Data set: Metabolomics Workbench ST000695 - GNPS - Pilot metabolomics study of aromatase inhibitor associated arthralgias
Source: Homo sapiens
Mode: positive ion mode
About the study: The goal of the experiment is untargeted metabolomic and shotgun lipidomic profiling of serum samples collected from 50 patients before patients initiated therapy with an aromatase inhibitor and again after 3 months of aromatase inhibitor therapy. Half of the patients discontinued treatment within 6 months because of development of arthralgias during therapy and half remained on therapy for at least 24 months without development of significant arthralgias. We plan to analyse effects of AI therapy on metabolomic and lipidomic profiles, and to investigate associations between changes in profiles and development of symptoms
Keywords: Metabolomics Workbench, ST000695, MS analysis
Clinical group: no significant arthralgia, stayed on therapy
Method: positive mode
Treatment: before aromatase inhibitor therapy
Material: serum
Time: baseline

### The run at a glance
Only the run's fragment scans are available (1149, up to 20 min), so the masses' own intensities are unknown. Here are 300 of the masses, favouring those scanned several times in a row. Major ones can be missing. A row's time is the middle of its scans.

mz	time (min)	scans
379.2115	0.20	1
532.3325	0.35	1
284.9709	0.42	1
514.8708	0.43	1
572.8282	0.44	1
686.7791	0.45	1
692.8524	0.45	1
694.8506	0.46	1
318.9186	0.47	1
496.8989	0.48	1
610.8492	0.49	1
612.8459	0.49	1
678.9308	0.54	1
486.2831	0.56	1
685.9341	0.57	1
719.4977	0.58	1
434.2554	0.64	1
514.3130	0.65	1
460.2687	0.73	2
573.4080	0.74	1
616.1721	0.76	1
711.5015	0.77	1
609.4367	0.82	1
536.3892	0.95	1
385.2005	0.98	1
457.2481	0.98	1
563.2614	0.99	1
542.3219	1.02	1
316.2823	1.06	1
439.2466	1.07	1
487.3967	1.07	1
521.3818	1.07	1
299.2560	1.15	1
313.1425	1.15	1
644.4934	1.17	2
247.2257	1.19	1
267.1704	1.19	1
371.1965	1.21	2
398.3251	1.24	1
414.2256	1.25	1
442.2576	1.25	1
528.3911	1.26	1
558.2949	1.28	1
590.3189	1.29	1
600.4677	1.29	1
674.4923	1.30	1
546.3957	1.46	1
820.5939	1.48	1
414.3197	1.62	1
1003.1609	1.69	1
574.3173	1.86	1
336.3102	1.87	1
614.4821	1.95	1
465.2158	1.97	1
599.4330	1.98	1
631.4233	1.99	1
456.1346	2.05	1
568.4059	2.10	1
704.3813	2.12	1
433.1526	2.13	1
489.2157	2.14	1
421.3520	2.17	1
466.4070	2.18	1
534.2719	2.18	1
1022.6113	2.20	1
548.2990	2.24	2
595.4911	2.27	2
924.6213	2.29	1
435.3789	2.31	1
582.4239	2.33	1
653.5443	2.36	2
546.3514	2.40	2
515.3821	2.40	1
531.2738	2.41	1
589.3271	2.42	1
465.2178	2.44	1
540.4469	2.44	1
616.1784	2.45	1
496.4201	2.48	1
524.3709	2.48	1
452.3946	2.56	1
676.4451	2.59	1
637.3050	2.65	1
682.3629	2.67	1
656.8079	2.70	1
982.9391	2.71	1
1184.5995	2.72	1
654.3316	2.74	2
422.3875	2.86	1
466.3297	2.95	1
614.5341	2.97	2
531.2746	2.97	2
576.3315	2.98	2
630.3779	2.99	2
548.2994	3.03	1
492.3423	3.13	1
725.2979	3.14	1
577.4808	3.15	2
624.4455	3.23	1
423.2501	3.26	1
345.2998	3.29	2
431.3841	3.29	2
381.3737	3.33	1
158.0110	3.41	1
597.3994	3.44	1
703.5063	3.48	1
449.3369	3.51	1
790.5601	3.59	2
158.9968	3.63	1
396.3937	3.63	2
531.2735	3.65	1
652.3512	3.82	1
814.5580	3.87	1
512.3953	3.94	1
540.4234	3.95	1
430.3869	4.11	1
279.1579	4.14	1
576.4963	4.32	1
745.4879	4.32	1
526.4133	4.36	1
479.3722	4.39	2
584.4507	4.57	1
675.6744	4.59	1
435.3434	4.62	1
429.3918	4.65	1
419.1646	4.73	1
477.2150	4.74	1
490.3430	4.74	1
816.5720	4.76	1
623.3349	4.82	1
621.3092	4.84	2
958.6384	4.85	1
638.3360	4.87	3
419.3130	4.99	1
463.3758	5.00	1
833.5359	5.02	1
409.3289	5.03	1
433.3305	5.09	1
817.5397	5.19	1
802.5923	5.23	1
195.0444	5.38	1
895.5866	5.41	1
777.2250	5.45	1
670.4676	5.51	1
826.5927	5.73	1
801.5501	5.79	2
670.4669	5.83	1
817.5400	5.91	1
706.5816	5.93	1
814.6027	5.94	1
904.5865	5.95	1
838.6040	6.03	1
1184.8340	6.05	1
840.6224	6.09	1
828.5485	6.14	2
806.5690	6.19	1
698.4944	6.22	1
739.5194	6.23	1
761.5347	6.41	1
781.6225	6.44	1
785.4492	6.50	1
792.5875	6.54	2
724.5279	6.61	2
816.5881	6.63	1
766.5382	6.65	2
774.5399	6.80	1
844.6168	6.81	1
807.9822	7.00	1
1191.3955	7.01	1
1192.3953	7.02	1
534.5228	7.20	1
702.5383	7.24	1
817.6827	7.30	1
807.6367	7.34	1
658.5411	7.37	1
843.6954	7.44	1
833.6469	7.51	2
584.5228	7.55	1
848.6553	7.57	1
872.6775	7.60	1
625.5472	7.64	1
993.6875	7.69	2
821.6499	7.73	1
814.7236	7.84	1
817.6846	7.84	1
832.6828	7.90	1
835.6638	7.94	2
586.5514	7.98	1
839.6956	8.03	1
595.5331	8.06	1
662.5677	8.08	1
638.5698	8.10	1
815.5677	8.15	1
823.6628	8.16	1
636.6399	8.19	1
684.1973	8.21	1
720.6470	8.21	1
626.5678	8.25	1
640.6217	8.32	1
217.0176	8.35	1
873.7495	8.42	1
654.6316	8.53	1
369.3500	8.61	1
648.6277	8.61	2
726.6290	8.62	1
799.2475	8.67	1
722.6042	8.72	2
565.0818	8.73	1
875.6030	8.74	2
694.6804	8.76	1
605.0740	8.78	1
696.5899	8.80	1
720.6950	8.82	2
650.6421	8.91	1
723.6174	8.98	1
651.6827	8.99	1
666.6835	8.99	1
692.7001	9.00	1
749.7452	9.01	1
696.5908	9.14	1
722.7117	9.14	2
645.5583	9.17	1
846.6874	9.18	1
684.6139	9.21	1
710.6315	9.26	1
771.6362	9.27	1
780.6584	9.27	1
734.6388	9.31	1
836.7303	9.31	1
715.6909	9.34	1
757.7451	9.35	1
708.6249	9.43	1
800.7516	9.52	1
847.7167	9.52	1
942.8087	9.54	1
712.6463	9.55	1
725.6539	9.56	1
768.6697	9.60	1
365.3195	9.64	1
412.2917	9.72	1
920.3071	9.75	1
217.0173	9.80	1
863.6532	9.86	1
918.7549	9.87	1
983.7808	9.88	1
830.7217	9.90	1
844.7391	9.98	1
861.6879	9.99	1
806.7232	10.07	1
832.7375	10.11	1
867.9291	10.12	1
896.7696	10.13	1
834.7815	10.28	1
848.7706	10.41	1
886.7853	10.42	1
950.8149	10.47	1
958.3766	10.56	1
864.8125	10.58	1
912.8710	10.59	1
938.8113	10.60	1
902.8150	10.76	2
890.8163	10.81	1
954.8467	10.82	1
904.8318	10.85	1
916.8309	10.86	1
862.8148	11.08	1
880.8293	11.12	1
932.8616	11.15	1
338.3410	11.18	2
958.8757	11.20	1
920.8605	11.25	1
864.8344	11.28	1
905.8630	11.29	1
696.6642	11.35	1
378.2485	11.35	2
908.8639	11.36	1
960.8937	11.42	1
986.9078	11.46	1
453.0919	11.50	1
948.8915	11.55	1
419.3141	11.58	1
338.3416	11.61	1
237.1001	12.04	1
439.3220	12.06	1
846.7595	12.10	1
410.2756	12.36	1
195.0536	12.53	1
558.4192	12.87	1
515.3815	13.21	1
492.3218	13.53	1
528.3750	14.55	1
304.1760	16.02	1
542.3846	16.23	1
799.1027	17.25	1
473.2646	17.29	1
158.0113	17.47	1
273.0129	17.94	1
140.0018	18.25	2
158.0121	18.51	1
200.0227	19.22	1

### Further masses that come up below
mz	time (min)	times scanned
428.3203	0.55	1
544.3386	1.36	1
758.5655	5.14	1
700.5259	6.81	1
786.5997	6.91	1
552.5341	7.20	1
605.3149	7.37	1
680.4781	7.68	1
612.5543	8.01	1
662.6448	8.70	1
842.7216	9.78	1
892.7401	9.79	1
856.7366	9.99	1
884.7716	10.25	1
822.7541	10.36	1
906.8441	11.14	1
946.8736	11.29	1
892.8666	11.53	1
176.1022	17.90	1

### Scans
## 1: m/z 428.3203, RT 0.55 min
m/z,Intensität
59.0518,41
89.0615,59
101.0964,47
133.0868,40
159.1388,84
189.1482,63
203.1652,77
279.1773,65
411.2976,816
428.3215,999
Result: [M+NH4]+ of C20H42O8; best candidate, uncertain: CCCCOCCOCCOCCOCCOCCOCCOCCOCC.
Assigned peaks:
428.3215 C20H46NO8+ (precursor)
411.2976 C20H43O8+
203.1652 C11H23O3+
189.1482 C10H21O3+
159.1388 C9H19O2+
133.0868 C6H13O3+
101.0964 C6H13O+
Ranked candidates for C20H42O8 [M+NH4]+:
CCCCOCCOCCOCCOCCOCCOCCOCCOCC: 50%
something else: 50%

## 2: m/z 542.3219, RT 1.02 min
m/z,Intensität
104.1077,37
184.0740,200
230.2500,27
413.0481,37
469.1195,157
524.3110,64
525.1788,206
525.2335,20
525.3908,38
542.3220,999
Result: Lipid: LPC 20:5 (C28H48NO7P, [M+H]+).
Assigned peaks:
542.3220 C28H49NO7P+ (precursor)
524.3110 C28H47NO6P+
230.2500 C14H32NO+
184.0740 C5H15NO4P+
104.1077 C5H14NO+

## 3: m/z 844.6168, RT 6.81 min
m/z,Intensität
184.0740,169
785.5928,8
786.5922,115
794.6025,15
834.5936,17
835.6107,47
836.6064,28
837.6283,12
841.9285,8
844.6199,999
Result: ether phosphatidylcholine; PC O-42:8; C50H86NO7P; [M+H]+. Only the total of carbons and double bonds is known.
Assigned peaks:
844.6199 C50H87NO7P+ (precursor)
794.6025 C46H85NO7P+
786.5922 C48H83O6P+•
184.0740 C5H15NO4P+

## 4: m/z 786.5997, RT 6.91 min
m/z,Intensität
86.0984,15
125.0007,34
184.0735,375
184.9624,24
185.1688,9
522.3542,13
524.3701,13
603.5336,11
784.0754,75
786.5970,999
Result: Level 3: PC 36:2 | C44H84NO8P | [M+H]+.
Assigned peaks:
786.5970 C44H85NO8P+ (precursor)
184.0735 C5H15NO4P+
125.0007 C2H6O4P+

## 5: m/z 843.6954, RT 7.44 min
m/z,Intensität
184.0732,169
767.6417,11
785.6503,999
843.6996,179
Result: Likely the lipid PC O-40:3 (C48H92NO7P, [M+NH4]+). A better scan would help confirm this.
Assigned peaks:
843.6996 C48H96N2O7P+ (precursor)
785.6503 C45H90N2O6P+
184.0732 C5H15NO4P+

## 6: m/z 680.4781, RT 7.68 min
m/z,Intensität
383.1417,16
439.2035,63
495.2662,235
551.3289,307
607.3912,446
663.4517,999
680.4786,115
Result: [M+NH4]+ of C42H63O4P; probably Tris(2,4-di-tert-butylphenyl)phosphate, CC(C)(C)c1ccc(OP(=O)(Oc2ccc(C(C)(C)C)cc2C(C)(C)C)Oc2ccc(C(C)(C)C)cc2C(C)(C)C)c(C(C)(C)C)c1 or a near isomer. Class: Organic phosphoric acids and derivatives.
Assigned peaks:
680.4786 C42H67NO4P+ (precursor)
663.4517 C42H64O4P+
607.3912 C38H56O4P+
551.3289 C34H48O4P+
495.2662 C30H40O4P+
439.2035 C26H32O4P+
Ranked candidates for C42H63O4P [M+NH4]+:
Tris(2,4-di-tert-butylphenyl)phosphate, CC(C)(C)c1ccc(OP(=O)(Oc2ccc(C(C)(C)C)cc2C(C)(C)C)Oc2ccc(C(C)(C)C)cc2C(C)(C)C)c(C(C)(C)C)c1: 36%
tris(3,5-ditert-butylphenyl) phosphate, CC(C)(C)c1cc(OP(=O)(Oc2cc(C(C)(C)C)cc(C(C)(C)C)c2)Oc2cc(C(C)(C)C)cc(C(C)(C)C)c2)cc(C(C)(C)C)c1: 4%
something else: 60%

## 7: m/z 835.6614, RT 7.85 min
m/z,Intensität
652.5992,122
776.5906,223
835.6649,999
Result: [M+Na]+ of SM 42:2;O2, C47H93N2O6P.
Assigned peaks:
835.6649 C47H93N2NaO6P+ (precursor)
776.5906 C44H84NNaO6P+

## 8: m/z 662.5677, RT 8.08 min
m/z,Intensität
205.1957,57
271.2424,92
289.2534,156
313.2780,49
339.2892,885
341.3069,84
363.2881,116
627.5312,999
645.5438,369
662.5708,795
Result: diacylglycerol; DG 18:1_20:3; C41H72O5; [M+NH4]+. Chain lengths come from the fragments; sn-positions and double-bond positions are open.
Assigned peaks:
662.5708 C41H76NO5+ (precursor)
645.5438 C41H73O5+
363.2881 C23H39O3+
341.3069 C21H41O3+
339.2892 C21H39O3+
289.2534 C20H33O+
271.2424 C20H31+
205.1957 C15H25+

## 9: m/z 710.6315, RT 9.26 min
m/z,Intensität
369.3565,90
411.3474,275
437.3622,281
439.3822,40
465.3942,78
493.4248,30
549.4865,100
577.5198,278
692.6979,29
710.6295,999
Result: Level 3: TG 40:1 | C43H80O6 | [M+NH4]+.
Assigned peaks:
710.6295 C43H84NO6+ (precursor)
577.5198 C37H69O4+
549.4865 C35H65O4+
493.4248 C31H57O4+
465.3942 C29H53O4+
439.3822 C27H51O4+
437.3622 C27H49O4+
411.3474 C25H47O4+

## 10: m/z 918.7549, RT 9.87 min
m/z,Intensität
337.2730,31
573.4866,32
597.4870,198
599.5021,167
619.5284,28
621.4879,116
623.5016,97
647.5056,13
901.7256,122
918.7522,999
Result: Lipid: TG 56:9 (C59H96O6, [M+NH4]+).
Assigned peaks:
918.7522 C59H100NO6+ (precursor)
901.7256 C59H97O6+
647.5056 C43H67O4+
623.5016 C41H67O4+
621.4879 C41H65O4+
619.5284 C39H71O5+
599.5021 C39H67O4+
597.4870 C39H65O4+
573.4866 C37H65O4+
337.2730 C21H37O3+

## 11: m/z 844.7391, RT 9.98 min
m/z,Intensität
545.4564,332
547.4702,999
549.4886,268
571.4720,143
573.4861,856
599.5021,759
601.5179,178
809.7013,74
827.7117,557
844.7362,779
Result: triacylglycerol; TG 50:4; C53H94O6; [M+NH4]+. Only the total of carbons and double bonds is known.
Assigned peaks:
844.7362 C53H98NO6+ (precursor)
827.7117 C53H95O6+
809.7013 C53H93O5+
601.5179 C39H69O4+
599.5021 C39H67O4+
573.4861 C37H65O4+
571.4720 C37H63O4+
549.4886 C35H65O4+
547.4702 C35H63O4+
545.4564 C35H61O4+

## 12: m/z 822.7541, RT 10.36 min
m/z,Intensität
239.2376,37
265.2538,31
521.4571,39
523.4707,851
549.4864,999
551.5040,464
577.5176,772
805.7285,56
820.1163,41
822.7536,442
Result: triacylglycerol; TG 48:1; C51H96O6; [M+NH4]+.
Assigned peaks:
822.7536 C51H100NO6+ (precursor)
805.7285 C51H97O6+
577.5176 C37H69O4+
551.5040 C35H67O4+
549.4864 C35H65O4+
523.4707 C33H63O4+

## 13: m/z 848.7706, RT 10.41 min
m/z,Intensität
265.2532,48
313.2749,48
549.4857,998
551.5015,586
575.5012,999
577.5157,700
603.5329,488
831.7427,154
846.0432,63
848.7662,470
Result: Level 3: TG 50:2 | C53H98O6 | [M+NH4]+.
Assigned peaks:
848.7662 C53H102NO6+ (precursor)
831.7427 C53H99O6+
603.5329 C39H71O4+
575.5012 C37H67O4+
551.5015 C35H67O4+
549.4857 C35H65O4+
313.2749 C19H37O3+
265.2532 C18H33O+

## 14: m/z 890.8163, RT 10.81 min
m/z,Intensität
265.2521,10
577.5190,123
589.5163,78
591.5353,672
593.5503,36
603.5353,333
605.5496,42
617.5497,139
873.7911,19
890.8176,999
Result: Level 3: TG 53:2 | C56H104O6 | [M+NH4]+.
Assigned peaks:
890.8176 C56H108NO6+ (precursor)
617.5497 C40H73O4+
605.5496 C39H73O4+
603.5353 C39H71O4+
593.5503 C38H73O4+
591.5353 C38H71O4+
589.5163 C38H69O4+
577.5190 C37H69O4+

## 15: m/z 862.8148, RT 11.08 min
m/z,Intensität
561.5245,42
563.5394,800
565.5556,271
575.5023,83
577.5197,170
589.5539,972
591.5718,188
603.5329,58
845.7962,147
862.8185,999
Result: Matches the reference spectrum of TG O-52:2: C55H104O5, ion [M+NH4]+. Only the total of carbons and double bonds is known. (ether triacylglycerol).
Assigned peaks:
862.8185 C55H108NO5+ (precursor)
845.7962 C55H105O5+
589.5539 C39H73O3+
565.5556 C37H73O3+
563.5394 C37H71O3+
561.5245 C37H69O3+

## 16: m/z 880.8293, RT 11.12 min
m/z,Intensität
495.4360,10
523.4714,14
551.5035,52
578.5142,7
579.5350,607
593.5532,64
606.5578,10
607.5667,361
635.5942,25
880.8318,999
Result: Level 3: TG 52:0 | C55H106O6 | [M+NH4]+. Only the total of carbons and double bonds is known.
Assigned peaks:
880.8318 C55H110NO6+ (precursor)
635.5942 C41H79O4+
607.5667 C39H75O4+
593.5532 C38H73O4+
579.5350 C37H71O4+
551.5035 C35H67O4+

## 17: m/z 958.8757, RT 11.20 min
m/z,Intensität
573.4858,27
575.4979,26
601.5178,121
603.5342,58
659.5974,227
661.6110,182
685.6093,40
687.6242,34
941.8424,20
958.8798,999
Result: Level 3: TG 58:3 | C61H112O6 | [M+NH4]+. Sum composition; the individual chains are not resolved.
Assigned peaks:
958.8798 C61H116NO6+ (precursor)
661.6110 C43H81O4+
659.5974 C43H79O4+
603.5342 C39H71O4+
601.5178 C39H69O4+
573.4858 C37H65O4+

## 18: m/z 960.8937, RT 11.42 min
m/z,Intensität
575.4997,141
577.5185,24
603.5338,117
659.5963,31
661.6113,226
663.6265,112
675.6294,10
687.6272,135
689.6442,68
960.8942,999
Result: [M+NH4]+ of TG 58:2, C61H114O6 (rule-based lipid annotation). Sum composition; the individual chains are not resolved.
Assigned peaks:
960.8942 C61H118NO6+ (precursor)
689.6442 C45H85O4+
687.6272 C45H83O4+
675.6294 C44H83O4+
663.6265 C43H83O4+
661.6113 C43H81O4+
659.5963 C43H79O4+
603.5338 C39H71O4+
577.5185 C37H69O4+

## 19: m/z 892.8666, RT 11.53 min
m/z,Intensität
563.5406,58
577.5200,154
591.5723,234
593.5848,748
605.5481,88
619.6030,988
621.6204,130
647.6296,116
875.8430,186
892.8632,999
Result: Tentative: TG O-54:1 (C57H110O5, [M+NH4]+). Sum composition; the individual chains are not resolved.
Assigned peaks:
892.8632 C57H114NO5+ (precursor)
619.6030 C41H79O3+
593.5848 C39H77O3+
591.5723 C39H75O3+
563.5406 C37H71O3+

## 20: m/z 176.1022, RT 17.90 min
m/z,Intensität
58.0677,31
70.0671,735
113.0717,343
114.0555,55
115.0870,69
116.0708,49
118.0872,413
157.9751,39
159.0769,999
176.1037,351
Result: C6H13N3O3, seen as [M+H]+. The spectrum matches Citrulline, NC(=O)NCCCC(N)C(=O)O (MSI level 2). Class: Organic acids and derivatives / Carboxylic acids and derivatives.
Assigned peaks:
176.1037 C6H14N3O3+ (precursor)
159.0769 C6H11N2O3+
118.0872 C5H12NO2+ (piece *CCCC(N)C(=O)O)
116.0708 C5H10NO2+ (piece *CCCC(N)C(=O)O)
115.0870 C5H11N2O+
114.0555 C5H8NO2+
113.0717 C5H9N2O+

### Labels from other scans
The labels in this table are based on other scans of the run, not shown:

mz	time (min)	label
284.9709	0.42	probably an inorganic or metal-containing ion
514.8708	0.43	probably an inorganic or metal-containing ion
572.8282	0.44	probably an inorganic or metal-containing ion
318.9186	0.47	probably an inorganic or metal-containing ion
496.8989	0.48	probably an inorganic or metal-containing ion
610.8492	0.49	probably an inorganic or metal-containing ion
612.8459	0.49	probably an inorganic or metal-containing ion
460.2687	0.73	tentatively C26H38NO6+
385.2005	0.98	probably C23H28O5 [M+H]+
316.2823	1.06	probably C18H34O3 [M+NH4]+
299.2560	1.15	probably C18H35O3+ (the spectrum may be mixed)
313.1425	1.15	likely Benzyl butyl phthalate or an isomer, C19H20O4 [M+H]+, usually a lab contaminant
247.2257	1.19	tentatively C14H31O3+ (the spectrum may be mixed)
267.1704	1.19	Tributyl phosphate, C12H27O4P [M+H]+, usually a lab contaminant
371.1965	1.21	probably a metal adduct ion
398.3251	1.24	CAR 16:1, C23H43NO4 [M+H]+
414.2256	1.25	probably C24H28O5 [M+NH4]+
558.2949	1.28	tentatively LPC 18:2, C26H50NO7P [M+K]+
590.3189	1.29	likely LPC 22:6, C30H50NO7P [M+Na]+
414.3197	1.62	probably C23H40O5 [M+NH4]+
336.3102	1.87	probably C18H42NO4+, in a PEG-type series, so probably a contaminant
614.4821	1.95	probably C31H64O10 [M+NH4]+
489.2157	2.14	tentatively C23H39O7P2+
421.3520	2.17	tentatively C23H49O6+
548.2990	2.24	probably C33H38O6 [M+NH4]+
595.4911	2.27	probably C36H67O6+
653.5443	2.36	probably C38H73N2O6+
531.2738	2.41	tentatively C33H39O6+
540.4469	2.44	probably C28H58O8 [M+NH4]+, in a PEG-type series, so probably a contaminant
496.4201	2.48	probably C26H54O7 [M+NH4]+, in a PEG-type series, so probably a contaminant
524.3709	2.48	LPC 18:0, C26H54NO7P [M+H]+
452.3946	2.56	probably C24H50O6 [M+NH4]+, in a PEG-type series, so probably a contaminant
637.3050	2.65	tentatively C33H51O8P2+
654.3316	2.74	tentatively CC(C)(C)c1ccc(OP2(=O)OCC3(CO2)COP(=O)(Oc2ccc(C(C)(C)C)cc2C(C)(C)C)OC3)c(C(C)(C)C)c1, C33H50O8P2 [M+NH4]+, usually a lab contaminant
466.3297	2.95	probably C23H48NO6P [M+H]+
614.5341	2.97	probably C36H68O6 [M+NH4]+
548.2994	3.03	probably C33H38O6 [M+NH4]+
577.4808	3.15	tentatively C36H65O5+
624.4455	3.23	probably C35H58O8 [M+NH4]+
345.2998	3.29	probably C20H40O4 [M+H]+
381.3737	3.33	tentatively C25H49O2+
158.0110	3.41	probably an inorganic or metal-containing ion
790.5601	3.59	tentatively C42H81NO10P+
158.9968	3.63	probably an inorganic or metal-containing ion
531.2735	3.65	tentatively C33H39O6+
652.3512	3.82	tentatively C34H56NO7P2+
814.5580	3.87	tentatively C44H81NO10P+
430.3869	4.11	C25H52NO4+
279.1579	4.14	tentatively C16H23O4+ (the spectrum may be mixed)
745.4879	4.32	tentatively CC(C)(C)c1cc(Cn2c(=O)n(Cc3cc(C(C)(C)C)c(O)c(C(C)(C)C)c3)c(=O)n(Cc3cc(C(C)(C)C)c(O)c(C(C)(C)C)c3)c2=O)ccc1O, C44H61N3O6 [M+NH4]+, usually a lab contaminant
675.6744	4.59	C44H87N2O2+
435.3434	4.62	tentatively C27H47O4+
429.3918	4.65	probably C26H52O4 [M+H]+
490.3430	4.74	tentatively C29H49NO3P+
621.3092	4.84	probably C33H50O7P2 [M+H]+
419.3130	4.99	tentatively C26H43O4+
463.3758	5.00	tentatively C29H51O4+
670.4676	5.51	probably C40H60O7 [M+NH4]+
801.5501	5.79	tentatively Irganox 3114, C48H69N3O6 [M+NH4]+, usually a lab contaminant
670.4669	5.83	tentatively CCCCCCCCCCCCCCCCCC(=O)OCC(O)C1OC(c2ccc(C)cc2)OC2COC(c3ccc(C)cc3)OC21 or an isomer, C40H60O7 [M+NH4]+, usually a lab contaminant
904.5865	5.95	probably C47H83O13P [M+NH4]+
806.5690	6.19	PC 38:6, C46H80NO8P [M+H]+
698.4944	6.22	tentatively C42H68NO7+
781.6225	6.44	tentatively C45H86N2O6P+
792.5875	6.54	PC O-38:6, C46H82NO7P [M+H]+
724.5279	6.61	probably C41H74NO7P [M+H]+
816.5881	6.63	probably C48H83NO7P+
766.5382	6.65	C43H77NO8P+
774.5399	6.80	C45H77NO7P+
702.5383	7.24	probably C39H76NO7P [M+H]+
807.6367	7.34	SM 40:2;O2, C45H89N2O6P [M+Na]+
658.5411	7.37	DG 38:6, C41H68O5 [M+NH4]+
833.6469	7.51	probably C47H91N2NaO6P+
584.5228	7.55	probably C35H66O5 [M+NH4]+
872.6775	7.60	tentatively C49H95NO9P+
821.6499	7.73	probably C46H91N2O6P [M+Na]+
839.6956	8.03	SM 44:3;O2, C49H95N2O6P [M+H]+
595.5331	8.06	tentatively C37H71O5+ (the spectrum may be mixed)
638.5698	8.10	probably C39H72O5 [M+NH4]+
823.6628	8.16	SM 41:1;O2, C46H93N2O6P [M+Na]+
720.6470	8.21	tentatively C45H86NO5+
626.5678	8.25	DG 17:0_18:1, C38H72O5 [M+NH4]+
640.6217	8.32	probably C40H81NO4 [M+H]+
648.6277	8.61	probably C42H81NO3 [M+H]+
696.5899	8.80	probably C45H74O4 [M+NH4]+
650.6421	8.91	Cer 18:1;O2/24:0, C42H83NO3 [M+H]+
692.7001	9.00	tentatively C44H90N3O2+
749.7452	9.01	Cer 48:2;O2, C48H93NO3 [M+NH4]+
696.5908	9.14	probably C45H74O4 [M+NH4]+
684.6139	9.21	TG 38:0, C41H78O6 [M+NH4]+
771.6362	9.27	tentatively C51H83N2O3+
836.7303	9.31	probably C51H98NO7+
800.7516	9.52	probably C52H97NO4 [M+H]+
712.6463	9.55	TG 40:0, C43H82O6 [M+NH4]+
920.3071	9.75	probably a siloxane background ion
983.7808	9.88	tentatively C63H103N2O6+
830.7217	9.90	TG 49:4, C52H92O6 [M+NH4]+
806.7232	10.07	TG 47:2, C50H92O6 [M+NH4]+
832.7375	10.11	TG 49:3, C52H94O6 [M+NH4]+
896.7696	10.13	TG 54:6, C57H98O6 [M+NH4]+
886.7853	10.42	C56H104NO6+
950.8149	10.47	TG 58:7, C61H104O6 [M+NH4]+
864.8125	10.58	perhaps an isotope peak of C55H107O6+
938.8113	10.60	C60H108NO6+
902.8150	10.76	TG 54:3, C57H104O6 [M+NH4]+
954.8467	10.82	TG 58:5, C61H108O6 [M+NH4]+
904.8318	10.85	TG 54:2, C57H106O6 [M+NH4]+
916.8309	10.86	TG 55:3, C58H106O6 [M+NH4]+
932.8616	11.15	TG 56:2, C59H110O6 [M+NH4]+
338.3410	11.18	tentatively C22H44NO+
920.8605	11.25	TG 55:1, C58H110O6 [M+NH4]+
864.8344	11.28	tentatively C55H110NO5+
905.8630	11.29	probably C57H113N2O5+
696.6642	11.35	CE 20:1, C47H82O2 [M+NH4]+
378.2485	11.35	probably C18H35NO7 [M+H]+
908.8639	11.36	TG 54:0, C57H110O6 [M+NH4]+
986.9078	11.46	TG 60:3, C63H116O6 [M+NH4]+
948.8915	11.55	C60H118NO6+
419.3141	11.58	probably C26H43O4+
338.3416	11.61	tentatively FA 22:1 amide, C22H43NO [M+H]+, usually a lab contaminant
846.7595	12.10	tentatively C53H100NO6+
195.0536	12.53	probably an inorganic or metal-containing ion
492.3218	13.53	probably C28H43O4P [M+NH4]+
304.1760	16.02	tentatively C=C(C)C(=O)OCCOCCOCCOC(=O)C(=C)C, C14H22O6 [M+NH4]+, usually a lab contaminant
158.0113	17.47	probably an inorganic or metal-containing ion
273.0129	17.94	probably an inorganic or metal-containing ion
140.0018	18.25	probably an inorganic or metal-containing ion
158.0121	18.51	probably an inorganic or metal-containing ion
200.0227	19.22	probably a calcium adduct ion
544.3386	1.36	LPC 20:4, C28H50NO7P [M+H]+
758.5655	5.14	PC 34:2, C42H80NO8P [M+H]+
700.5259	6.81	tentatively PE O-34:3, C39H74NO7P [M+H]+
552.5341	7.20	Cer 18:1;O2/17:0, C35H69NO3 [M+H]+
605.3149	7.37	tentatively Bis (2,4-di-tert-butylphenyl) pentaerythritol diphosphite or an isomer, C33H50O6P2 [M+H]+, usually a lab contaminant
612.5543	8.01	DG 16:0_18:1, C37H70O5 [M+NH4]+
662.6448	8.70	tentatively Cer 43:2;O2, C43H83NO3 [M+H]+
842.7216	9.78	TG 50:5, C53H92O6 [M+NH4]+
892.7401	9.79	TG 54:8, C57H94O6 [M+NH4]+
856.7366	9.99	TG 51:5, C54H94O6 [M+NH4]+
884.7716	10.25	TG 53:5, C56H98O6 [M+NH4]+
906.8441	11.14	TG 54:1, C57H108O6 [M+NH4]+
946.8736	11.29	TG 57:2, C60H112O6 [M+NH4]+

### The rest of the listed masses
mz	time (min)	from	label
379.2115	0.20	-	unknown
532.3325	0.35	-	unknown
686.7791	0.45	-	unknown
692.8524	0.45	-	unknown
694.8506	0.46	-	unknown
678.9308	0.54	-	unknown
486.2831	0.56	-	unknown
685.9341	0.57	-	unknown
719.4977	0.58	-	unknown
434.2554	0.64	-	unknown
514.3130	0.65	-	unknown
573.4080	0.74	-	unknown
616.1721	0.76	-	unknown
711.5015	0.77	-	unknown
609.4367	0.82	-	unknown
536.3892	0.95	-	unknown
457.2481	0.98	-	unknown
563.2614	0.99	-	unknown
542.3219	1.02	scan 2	LPC 20:5, C28H48NO7P [M+H]+
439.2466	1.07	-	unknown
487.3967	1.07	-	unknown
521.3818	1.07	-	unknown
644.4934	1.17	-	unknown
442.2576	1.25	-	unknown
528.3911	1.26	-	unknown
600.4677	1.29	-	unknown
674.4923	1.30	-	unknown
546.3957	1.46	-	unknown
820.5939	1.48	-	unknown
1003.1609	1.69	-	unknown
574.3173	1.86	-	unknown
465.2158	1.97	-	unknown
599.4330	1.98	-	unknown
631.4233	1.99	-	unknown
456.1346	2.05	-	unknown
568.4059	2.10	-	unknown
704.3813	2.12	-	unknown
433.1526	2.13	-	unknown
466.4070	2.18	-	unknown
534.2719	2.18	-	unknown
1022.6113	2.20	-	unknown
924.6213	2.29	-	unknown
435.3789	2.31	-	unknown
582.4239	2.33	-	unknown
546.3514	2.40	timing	probably [M+Na]+ of the molecule that gives 524.3709 (LPC 18:0)
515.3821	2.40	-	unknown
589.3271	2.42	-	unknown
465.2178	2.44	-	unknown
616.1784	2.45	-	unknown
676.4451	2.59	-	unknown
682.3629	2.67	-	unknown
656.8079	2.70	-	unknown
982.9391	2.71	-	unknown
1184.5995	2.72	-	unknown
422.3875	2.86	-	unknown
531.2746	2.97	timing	probably [M+H]+ of the molecule that gives 548.2994 (C33H38O6)
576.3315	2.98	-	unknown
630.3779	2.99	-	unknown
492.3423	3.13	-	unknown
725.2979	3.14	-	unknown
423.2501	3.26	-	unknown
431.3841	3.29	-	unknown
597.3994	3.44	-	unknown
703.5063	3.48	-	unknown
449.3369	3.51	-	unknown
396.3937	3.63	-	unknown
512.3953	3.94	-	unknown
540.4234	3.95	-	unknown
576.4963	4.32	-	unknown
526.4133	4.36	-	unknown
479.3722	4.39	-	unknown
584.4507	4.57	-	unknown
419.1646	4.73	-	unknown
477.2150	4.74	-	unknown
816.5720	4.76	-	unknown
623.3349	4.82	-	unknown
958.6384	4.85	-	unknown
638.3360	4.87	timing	probably [M+NH4]+ of the molecule that gives 621.3092 (C33H50O7P2)
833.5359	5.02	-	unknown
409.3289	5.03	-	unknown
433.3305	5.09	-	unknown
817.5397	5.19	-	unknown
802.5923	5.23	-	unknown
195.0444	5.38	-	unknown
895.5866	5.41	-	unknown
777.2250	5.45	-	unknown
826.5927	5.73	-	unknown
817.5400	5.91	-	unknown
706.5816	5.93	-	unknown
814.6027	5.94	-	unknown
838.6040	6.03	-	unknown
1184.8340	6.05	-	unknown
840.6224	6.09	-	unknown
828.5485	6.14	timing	probably [M+Na]+ of the molecule that gives 806.5690 (PC 38:6)
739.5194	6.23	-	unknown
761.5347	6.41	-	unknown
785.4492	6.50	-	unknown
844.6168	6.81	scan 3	PC O-42:8, C50H86NO7P [M+H]+
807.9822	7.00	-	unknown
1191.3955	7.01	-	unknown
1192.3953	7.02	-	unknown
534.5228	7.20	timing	probably [M+H-H2O]+ of the molecule that gives 552.5341 (Cer 18:1;O2/17:0)
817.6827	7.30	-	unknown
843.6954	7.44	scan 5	likely PC O-40:3, C48H92NO7P [M+NH4]+
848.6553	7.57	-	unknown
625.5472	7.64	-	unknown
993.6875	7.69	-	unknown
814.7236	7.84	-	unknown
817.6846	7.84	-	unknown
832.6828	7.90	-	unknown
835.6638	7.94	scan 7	SM 42:2;O2, C47H93N2O6P [M+Na]+
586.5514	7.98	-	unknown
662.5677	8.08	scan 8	DG 18:1_20:3, C41H72O5 [M+NH4]+
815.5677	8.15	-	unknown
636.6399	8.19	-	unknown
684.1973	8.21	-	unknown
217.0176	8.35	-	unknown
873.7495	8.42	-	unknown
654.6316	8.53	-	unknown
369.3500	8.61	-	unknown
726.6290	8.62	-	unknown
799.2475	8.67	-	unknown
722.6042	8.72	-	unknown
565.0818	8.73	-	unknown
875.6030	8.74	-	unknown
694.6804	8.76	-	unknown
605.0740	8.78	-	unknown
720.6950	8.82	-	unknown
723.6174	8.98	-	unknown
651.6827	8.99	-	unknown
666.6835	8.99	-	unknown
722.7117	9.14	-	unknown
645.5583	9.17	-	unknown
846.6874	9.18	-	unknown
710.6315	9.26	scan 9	TG 40:1, C43H80O6 [M+NH4]+
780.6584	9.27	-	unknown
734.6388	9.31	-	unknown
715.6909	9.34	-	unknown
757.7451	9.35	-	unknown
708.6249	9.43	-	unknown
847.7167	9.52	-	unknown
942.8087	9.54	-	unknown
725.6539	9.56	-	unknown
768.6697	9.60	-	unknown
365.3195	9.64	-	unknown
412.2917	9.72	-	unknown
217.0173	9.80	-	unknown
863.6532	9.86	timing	probably [M+K]+ of the molecule that gives 842.7216 (TG 50:5)
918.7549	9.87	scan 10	TG 56:9, C59H96O6 [M+NH4]+
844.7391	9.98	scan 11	TG 50:4, C53H94O6 [M+NH4]+
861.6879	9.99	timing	probably [M+Na]+ of the molecule that gives 856.7366 (TG 51:5)
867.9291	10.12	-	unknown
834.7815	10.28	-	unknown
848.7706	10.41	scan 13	TG 50:2, C53H98O6 [M+NH4]+
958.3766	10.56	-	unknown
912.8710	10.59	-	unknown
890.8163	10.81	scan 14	TG 53:2, C56H104O6 [M+NH4]+
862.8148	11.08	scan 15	putatively TG O-52:2, C55H104O5 [M+NH4]+
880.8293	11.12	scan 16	TG 52:0, C55H106O6 [M+NH4]+
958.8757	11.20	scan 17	TG 58:3, C61H112O6 [M+NH4]+
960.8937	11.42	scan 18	TG 58:2, C61H114O6 [M+NH4]+
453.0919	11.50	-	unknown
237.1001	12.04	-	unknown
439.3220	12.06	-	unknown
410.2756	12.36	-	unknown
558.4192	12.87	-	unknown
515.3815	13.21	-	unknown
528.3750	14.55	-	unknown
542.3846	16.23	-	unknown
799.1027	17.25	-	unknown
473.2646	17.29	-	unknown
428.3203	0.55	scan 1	tentatively CCCCOCCOCCOCCOCCOCCOCCOCCOCC, C20H42O8 [M+NH4]+, usually a lab contaminant
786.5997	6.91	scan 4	PC 36:2, C44H84NO8P [M+H]+
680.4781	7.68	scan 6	likely Tris(2,4-di-tert-butylphenyl)phosphate or an isomer, C42H63O4P [M+NH4]+, usually a lab contaminant
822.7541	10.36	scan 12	TG 48:1, C51H96O6 [M+NH4]+
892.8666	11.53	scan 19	tentatively TG O-54:1 or an isomer, C57H110O5 [M+NH4]+
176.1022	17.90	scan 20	putatively Citrulline, C6H13N3O3 [M+H]+

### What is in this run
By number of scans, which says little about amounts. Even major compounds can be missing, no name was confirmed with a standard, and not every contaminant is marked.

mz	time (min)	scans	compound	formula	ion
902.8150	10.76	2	TG 54:3	C57H104O6	[M+NH4]+
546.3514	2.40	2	LPC 18:0	C26H54NO7P	probably [M+Na]+
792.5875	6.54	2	PC O-38:6	C46H82NO7P	[M+H]+
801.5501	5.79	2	tentatively Irganox 3114, usually a lab contaminant	C48H69N3O6	[M+NH4]+
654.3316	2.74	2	tentatively CC(C)(C)c1ccc(OP2(=O)OCC3(CO2)COP(=O)(Oc2ccc(C(C)(C)C)cc2C(C)(C)C)OC3)c(C(C)(C)C)c1, usually a lab contaminant	C33H50O8P2	[M+NH4]+
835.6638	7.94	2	SM 42:2;O2	C47H93N2O6P	[M+Na]+
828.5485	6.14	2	PC 38:6	C46H80NO8P	probably [M+Na]+
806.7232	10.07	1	TG 47:2	C50H92O6	[M+NH4]+
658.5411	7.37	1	DG 38:6	C41H68O5	[M+NH4]+
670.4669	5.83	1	tentatively CCCCCCCCCCCCCCCCCC(=O)OCC(O)C1OC(c2ccc(C)cc2)OC2COC(c3ccc(C)cc3)OC21 or an isomer, usually a lab contaminant	C40H60O7	[M+NH4]+
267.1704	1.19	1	Tributyl phosphate, usually a lab contaminant	C12H27O4P	[M+H]+
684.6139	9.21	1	TG 38:0	C41H78O6	[M+NH4]+
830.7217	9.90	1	TG 49:4	C52H92O6	[M+NH4]+
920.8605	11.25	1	TG 55:1	C58H110O6	[M+NH4]+
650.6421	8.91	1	Cer 18:1;O2/24:0	C42H83NO3	[M+H]+
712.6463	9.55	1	TG 40:0	C43H82O6	[M+NH4]+
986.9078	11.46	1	TG 60:3	C63H116O6	[M+NH4]+
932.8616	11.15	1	TG 56:2	C59H110O6	[M+NH4]+
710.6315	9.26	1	TG 40:1	C43H80O6	[M+NH4]+
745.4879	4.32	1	tentatively CC(C)(C)c1cc(Cn2c(=O)n(Cc3cc(C(C)(C)C)c(O)c(C(C)(C)C)c3)c(=O)n(Cc3cc(C(C)(C)C)c(O)c(C(C)(C)C)c3)c2=O)ccc1O, usually a lab contaminant	C44H61N3O6	[M+NH4]+
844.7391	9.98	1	TG 50:4	C53H94O6	[M+NH4]+
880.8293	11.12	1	TG 52:0	C55H106O6	[M+NH4]+
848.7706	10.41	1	TG 50:2	C53H98O6	[M+NH4]+
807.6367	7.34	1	SM 40:2;O2	C45H89N2O6P	[M+Na]+
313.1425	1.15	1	likely Benzyl butyl phthalate or an isomer, usually a lab contaminant	C19H20O4	[M+H]+
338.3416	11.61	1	tentatively FA 22:1 amide, usually a lab contaminant	C22H43NO	[M+H]+
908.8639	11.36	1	TG 54:0	C57H110O6	[M+NH4]+
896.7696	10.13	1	TG 54:6	C57H98O6	[M+NH4]+
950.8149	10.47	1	TG 58:7	C61H104O6	[M+NH4]+
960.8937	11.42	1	TG 58:2	C61H114O6	[M+NH4]+
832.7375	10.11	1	TG 49:3	C52H94O6	[M+NH4]+
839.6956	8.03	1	SM 44:3;O2	C49H95N2O6P	[M+H]+
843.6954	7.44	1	likely PC O-40:3	C48H92NO7P	[M+NH4]+
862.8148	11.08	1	putatively TG O-52:2	C55H104O5	[M+NH4]+
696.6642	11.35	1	CE 20:1	C47H82O2	[M+NH4]+
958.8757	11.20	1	TG 58:3	C61H112O6	[M+NH4]+
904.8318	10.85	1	TG 54:2	C57H106O6	[M+NH4]+
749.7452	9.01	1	Cer 48:2;O2	C48H93NO3	[M+NH4]+
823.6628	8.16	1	SM 41:1;O2	C46H93N2O6P	[M+Na]+
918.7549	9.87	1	TG 56:9	C59H96O6	[M+NH4]+
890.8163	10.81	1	TG 53:2	C56H104O6	[M+NH4]+
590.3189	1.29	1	likely LPC 22:6	C30H50NO7P	[M+Na]+
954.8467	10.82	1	TG 58:5	C61H108O6	[M+NH4]+
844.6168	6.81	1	PC O-42:8	C50H86NO7P	[M+H]+
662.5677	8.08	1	DG 18:1_20:3	C41H72O5	[M+NH4]+
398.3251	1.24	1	CAR 16:1	C23H43NO4	[M+H]+
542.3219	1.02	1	LPC 20:5	C28H48NO7P	[M+H]+
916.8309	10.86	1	TG 55:3	C58H106O6	[M+NH4]+
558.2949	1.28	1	tentatively LPC 18:2	C26H50NO7P	[M+K]+
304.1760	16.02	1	tentatively C=C(C)C(=O)OCCOCCOCCOC(=O)C(=C)C, usually a lab contaminant	C14H22O6	[M+NH4]+
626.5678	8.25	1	DG 17:0_18:1	C38H72O5	[M+NH4]+
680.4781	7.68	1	likely Tris(2,4-di-tert-butylphenyl)phosphate or an isomer, usually a lab contaminant	C42H63O4P	[M+NH4]+
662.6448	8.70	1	tentatively Cer 43:2;O2	C43H83NO3	[M+H]+
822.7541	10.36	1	TG 48:1	C51H96O6	[M+NH4]+
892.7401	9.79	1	TG 54:8	C57H94O6	[M+NH4]+
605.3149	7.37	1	tentatively Bis (2,4-di-tert-butylphenyl) pentaerythritol diphosphite or an isomer, usually a lab contaminant	C33H50O6P2	[M+H]+
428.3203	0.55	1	tentatively CCCCOCCOCCOCCOCCOCCOCCOCCOCC, usually a lab contaminant	C20H42O8	[M+NH4]+
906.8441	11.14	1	TG 54:1	C57H108O6	[M+NH4]+
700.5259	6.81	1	tentatively PE O-34:3	C39H74NO7P	[M+H]+
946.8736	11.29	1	TG 57:2	C60H112O6	[M+NH4]+
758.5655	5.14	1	PC 34:2	C42H80NO8P	[M+H]+
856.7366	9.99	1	TG 51:5	C54H94O6	[M+NH4]+
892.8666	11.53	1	tentatively TG O-54:1 or an isomer	C57H110O5	[M+NH4]+
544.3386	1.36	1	LPC 20:4	C28H50NO7P	[M+H]+
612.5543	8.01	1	DG 16:0_18:1	C37H70O5	[M+NH4]+
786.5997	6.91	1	PC 36:2	C44H84NO8P	[M+H]+
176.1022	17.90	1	putatively Citrulline	C6H13N3O3	[M+H]+
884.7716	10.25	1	TG 53:5	C56H98O6	[M+NH4]+
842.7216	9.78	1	TG 50:5	C53H92O6	[M+NH4]+
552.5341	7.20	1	Cer 18:1;O2/17:0	C35H69NO3	[M+H]+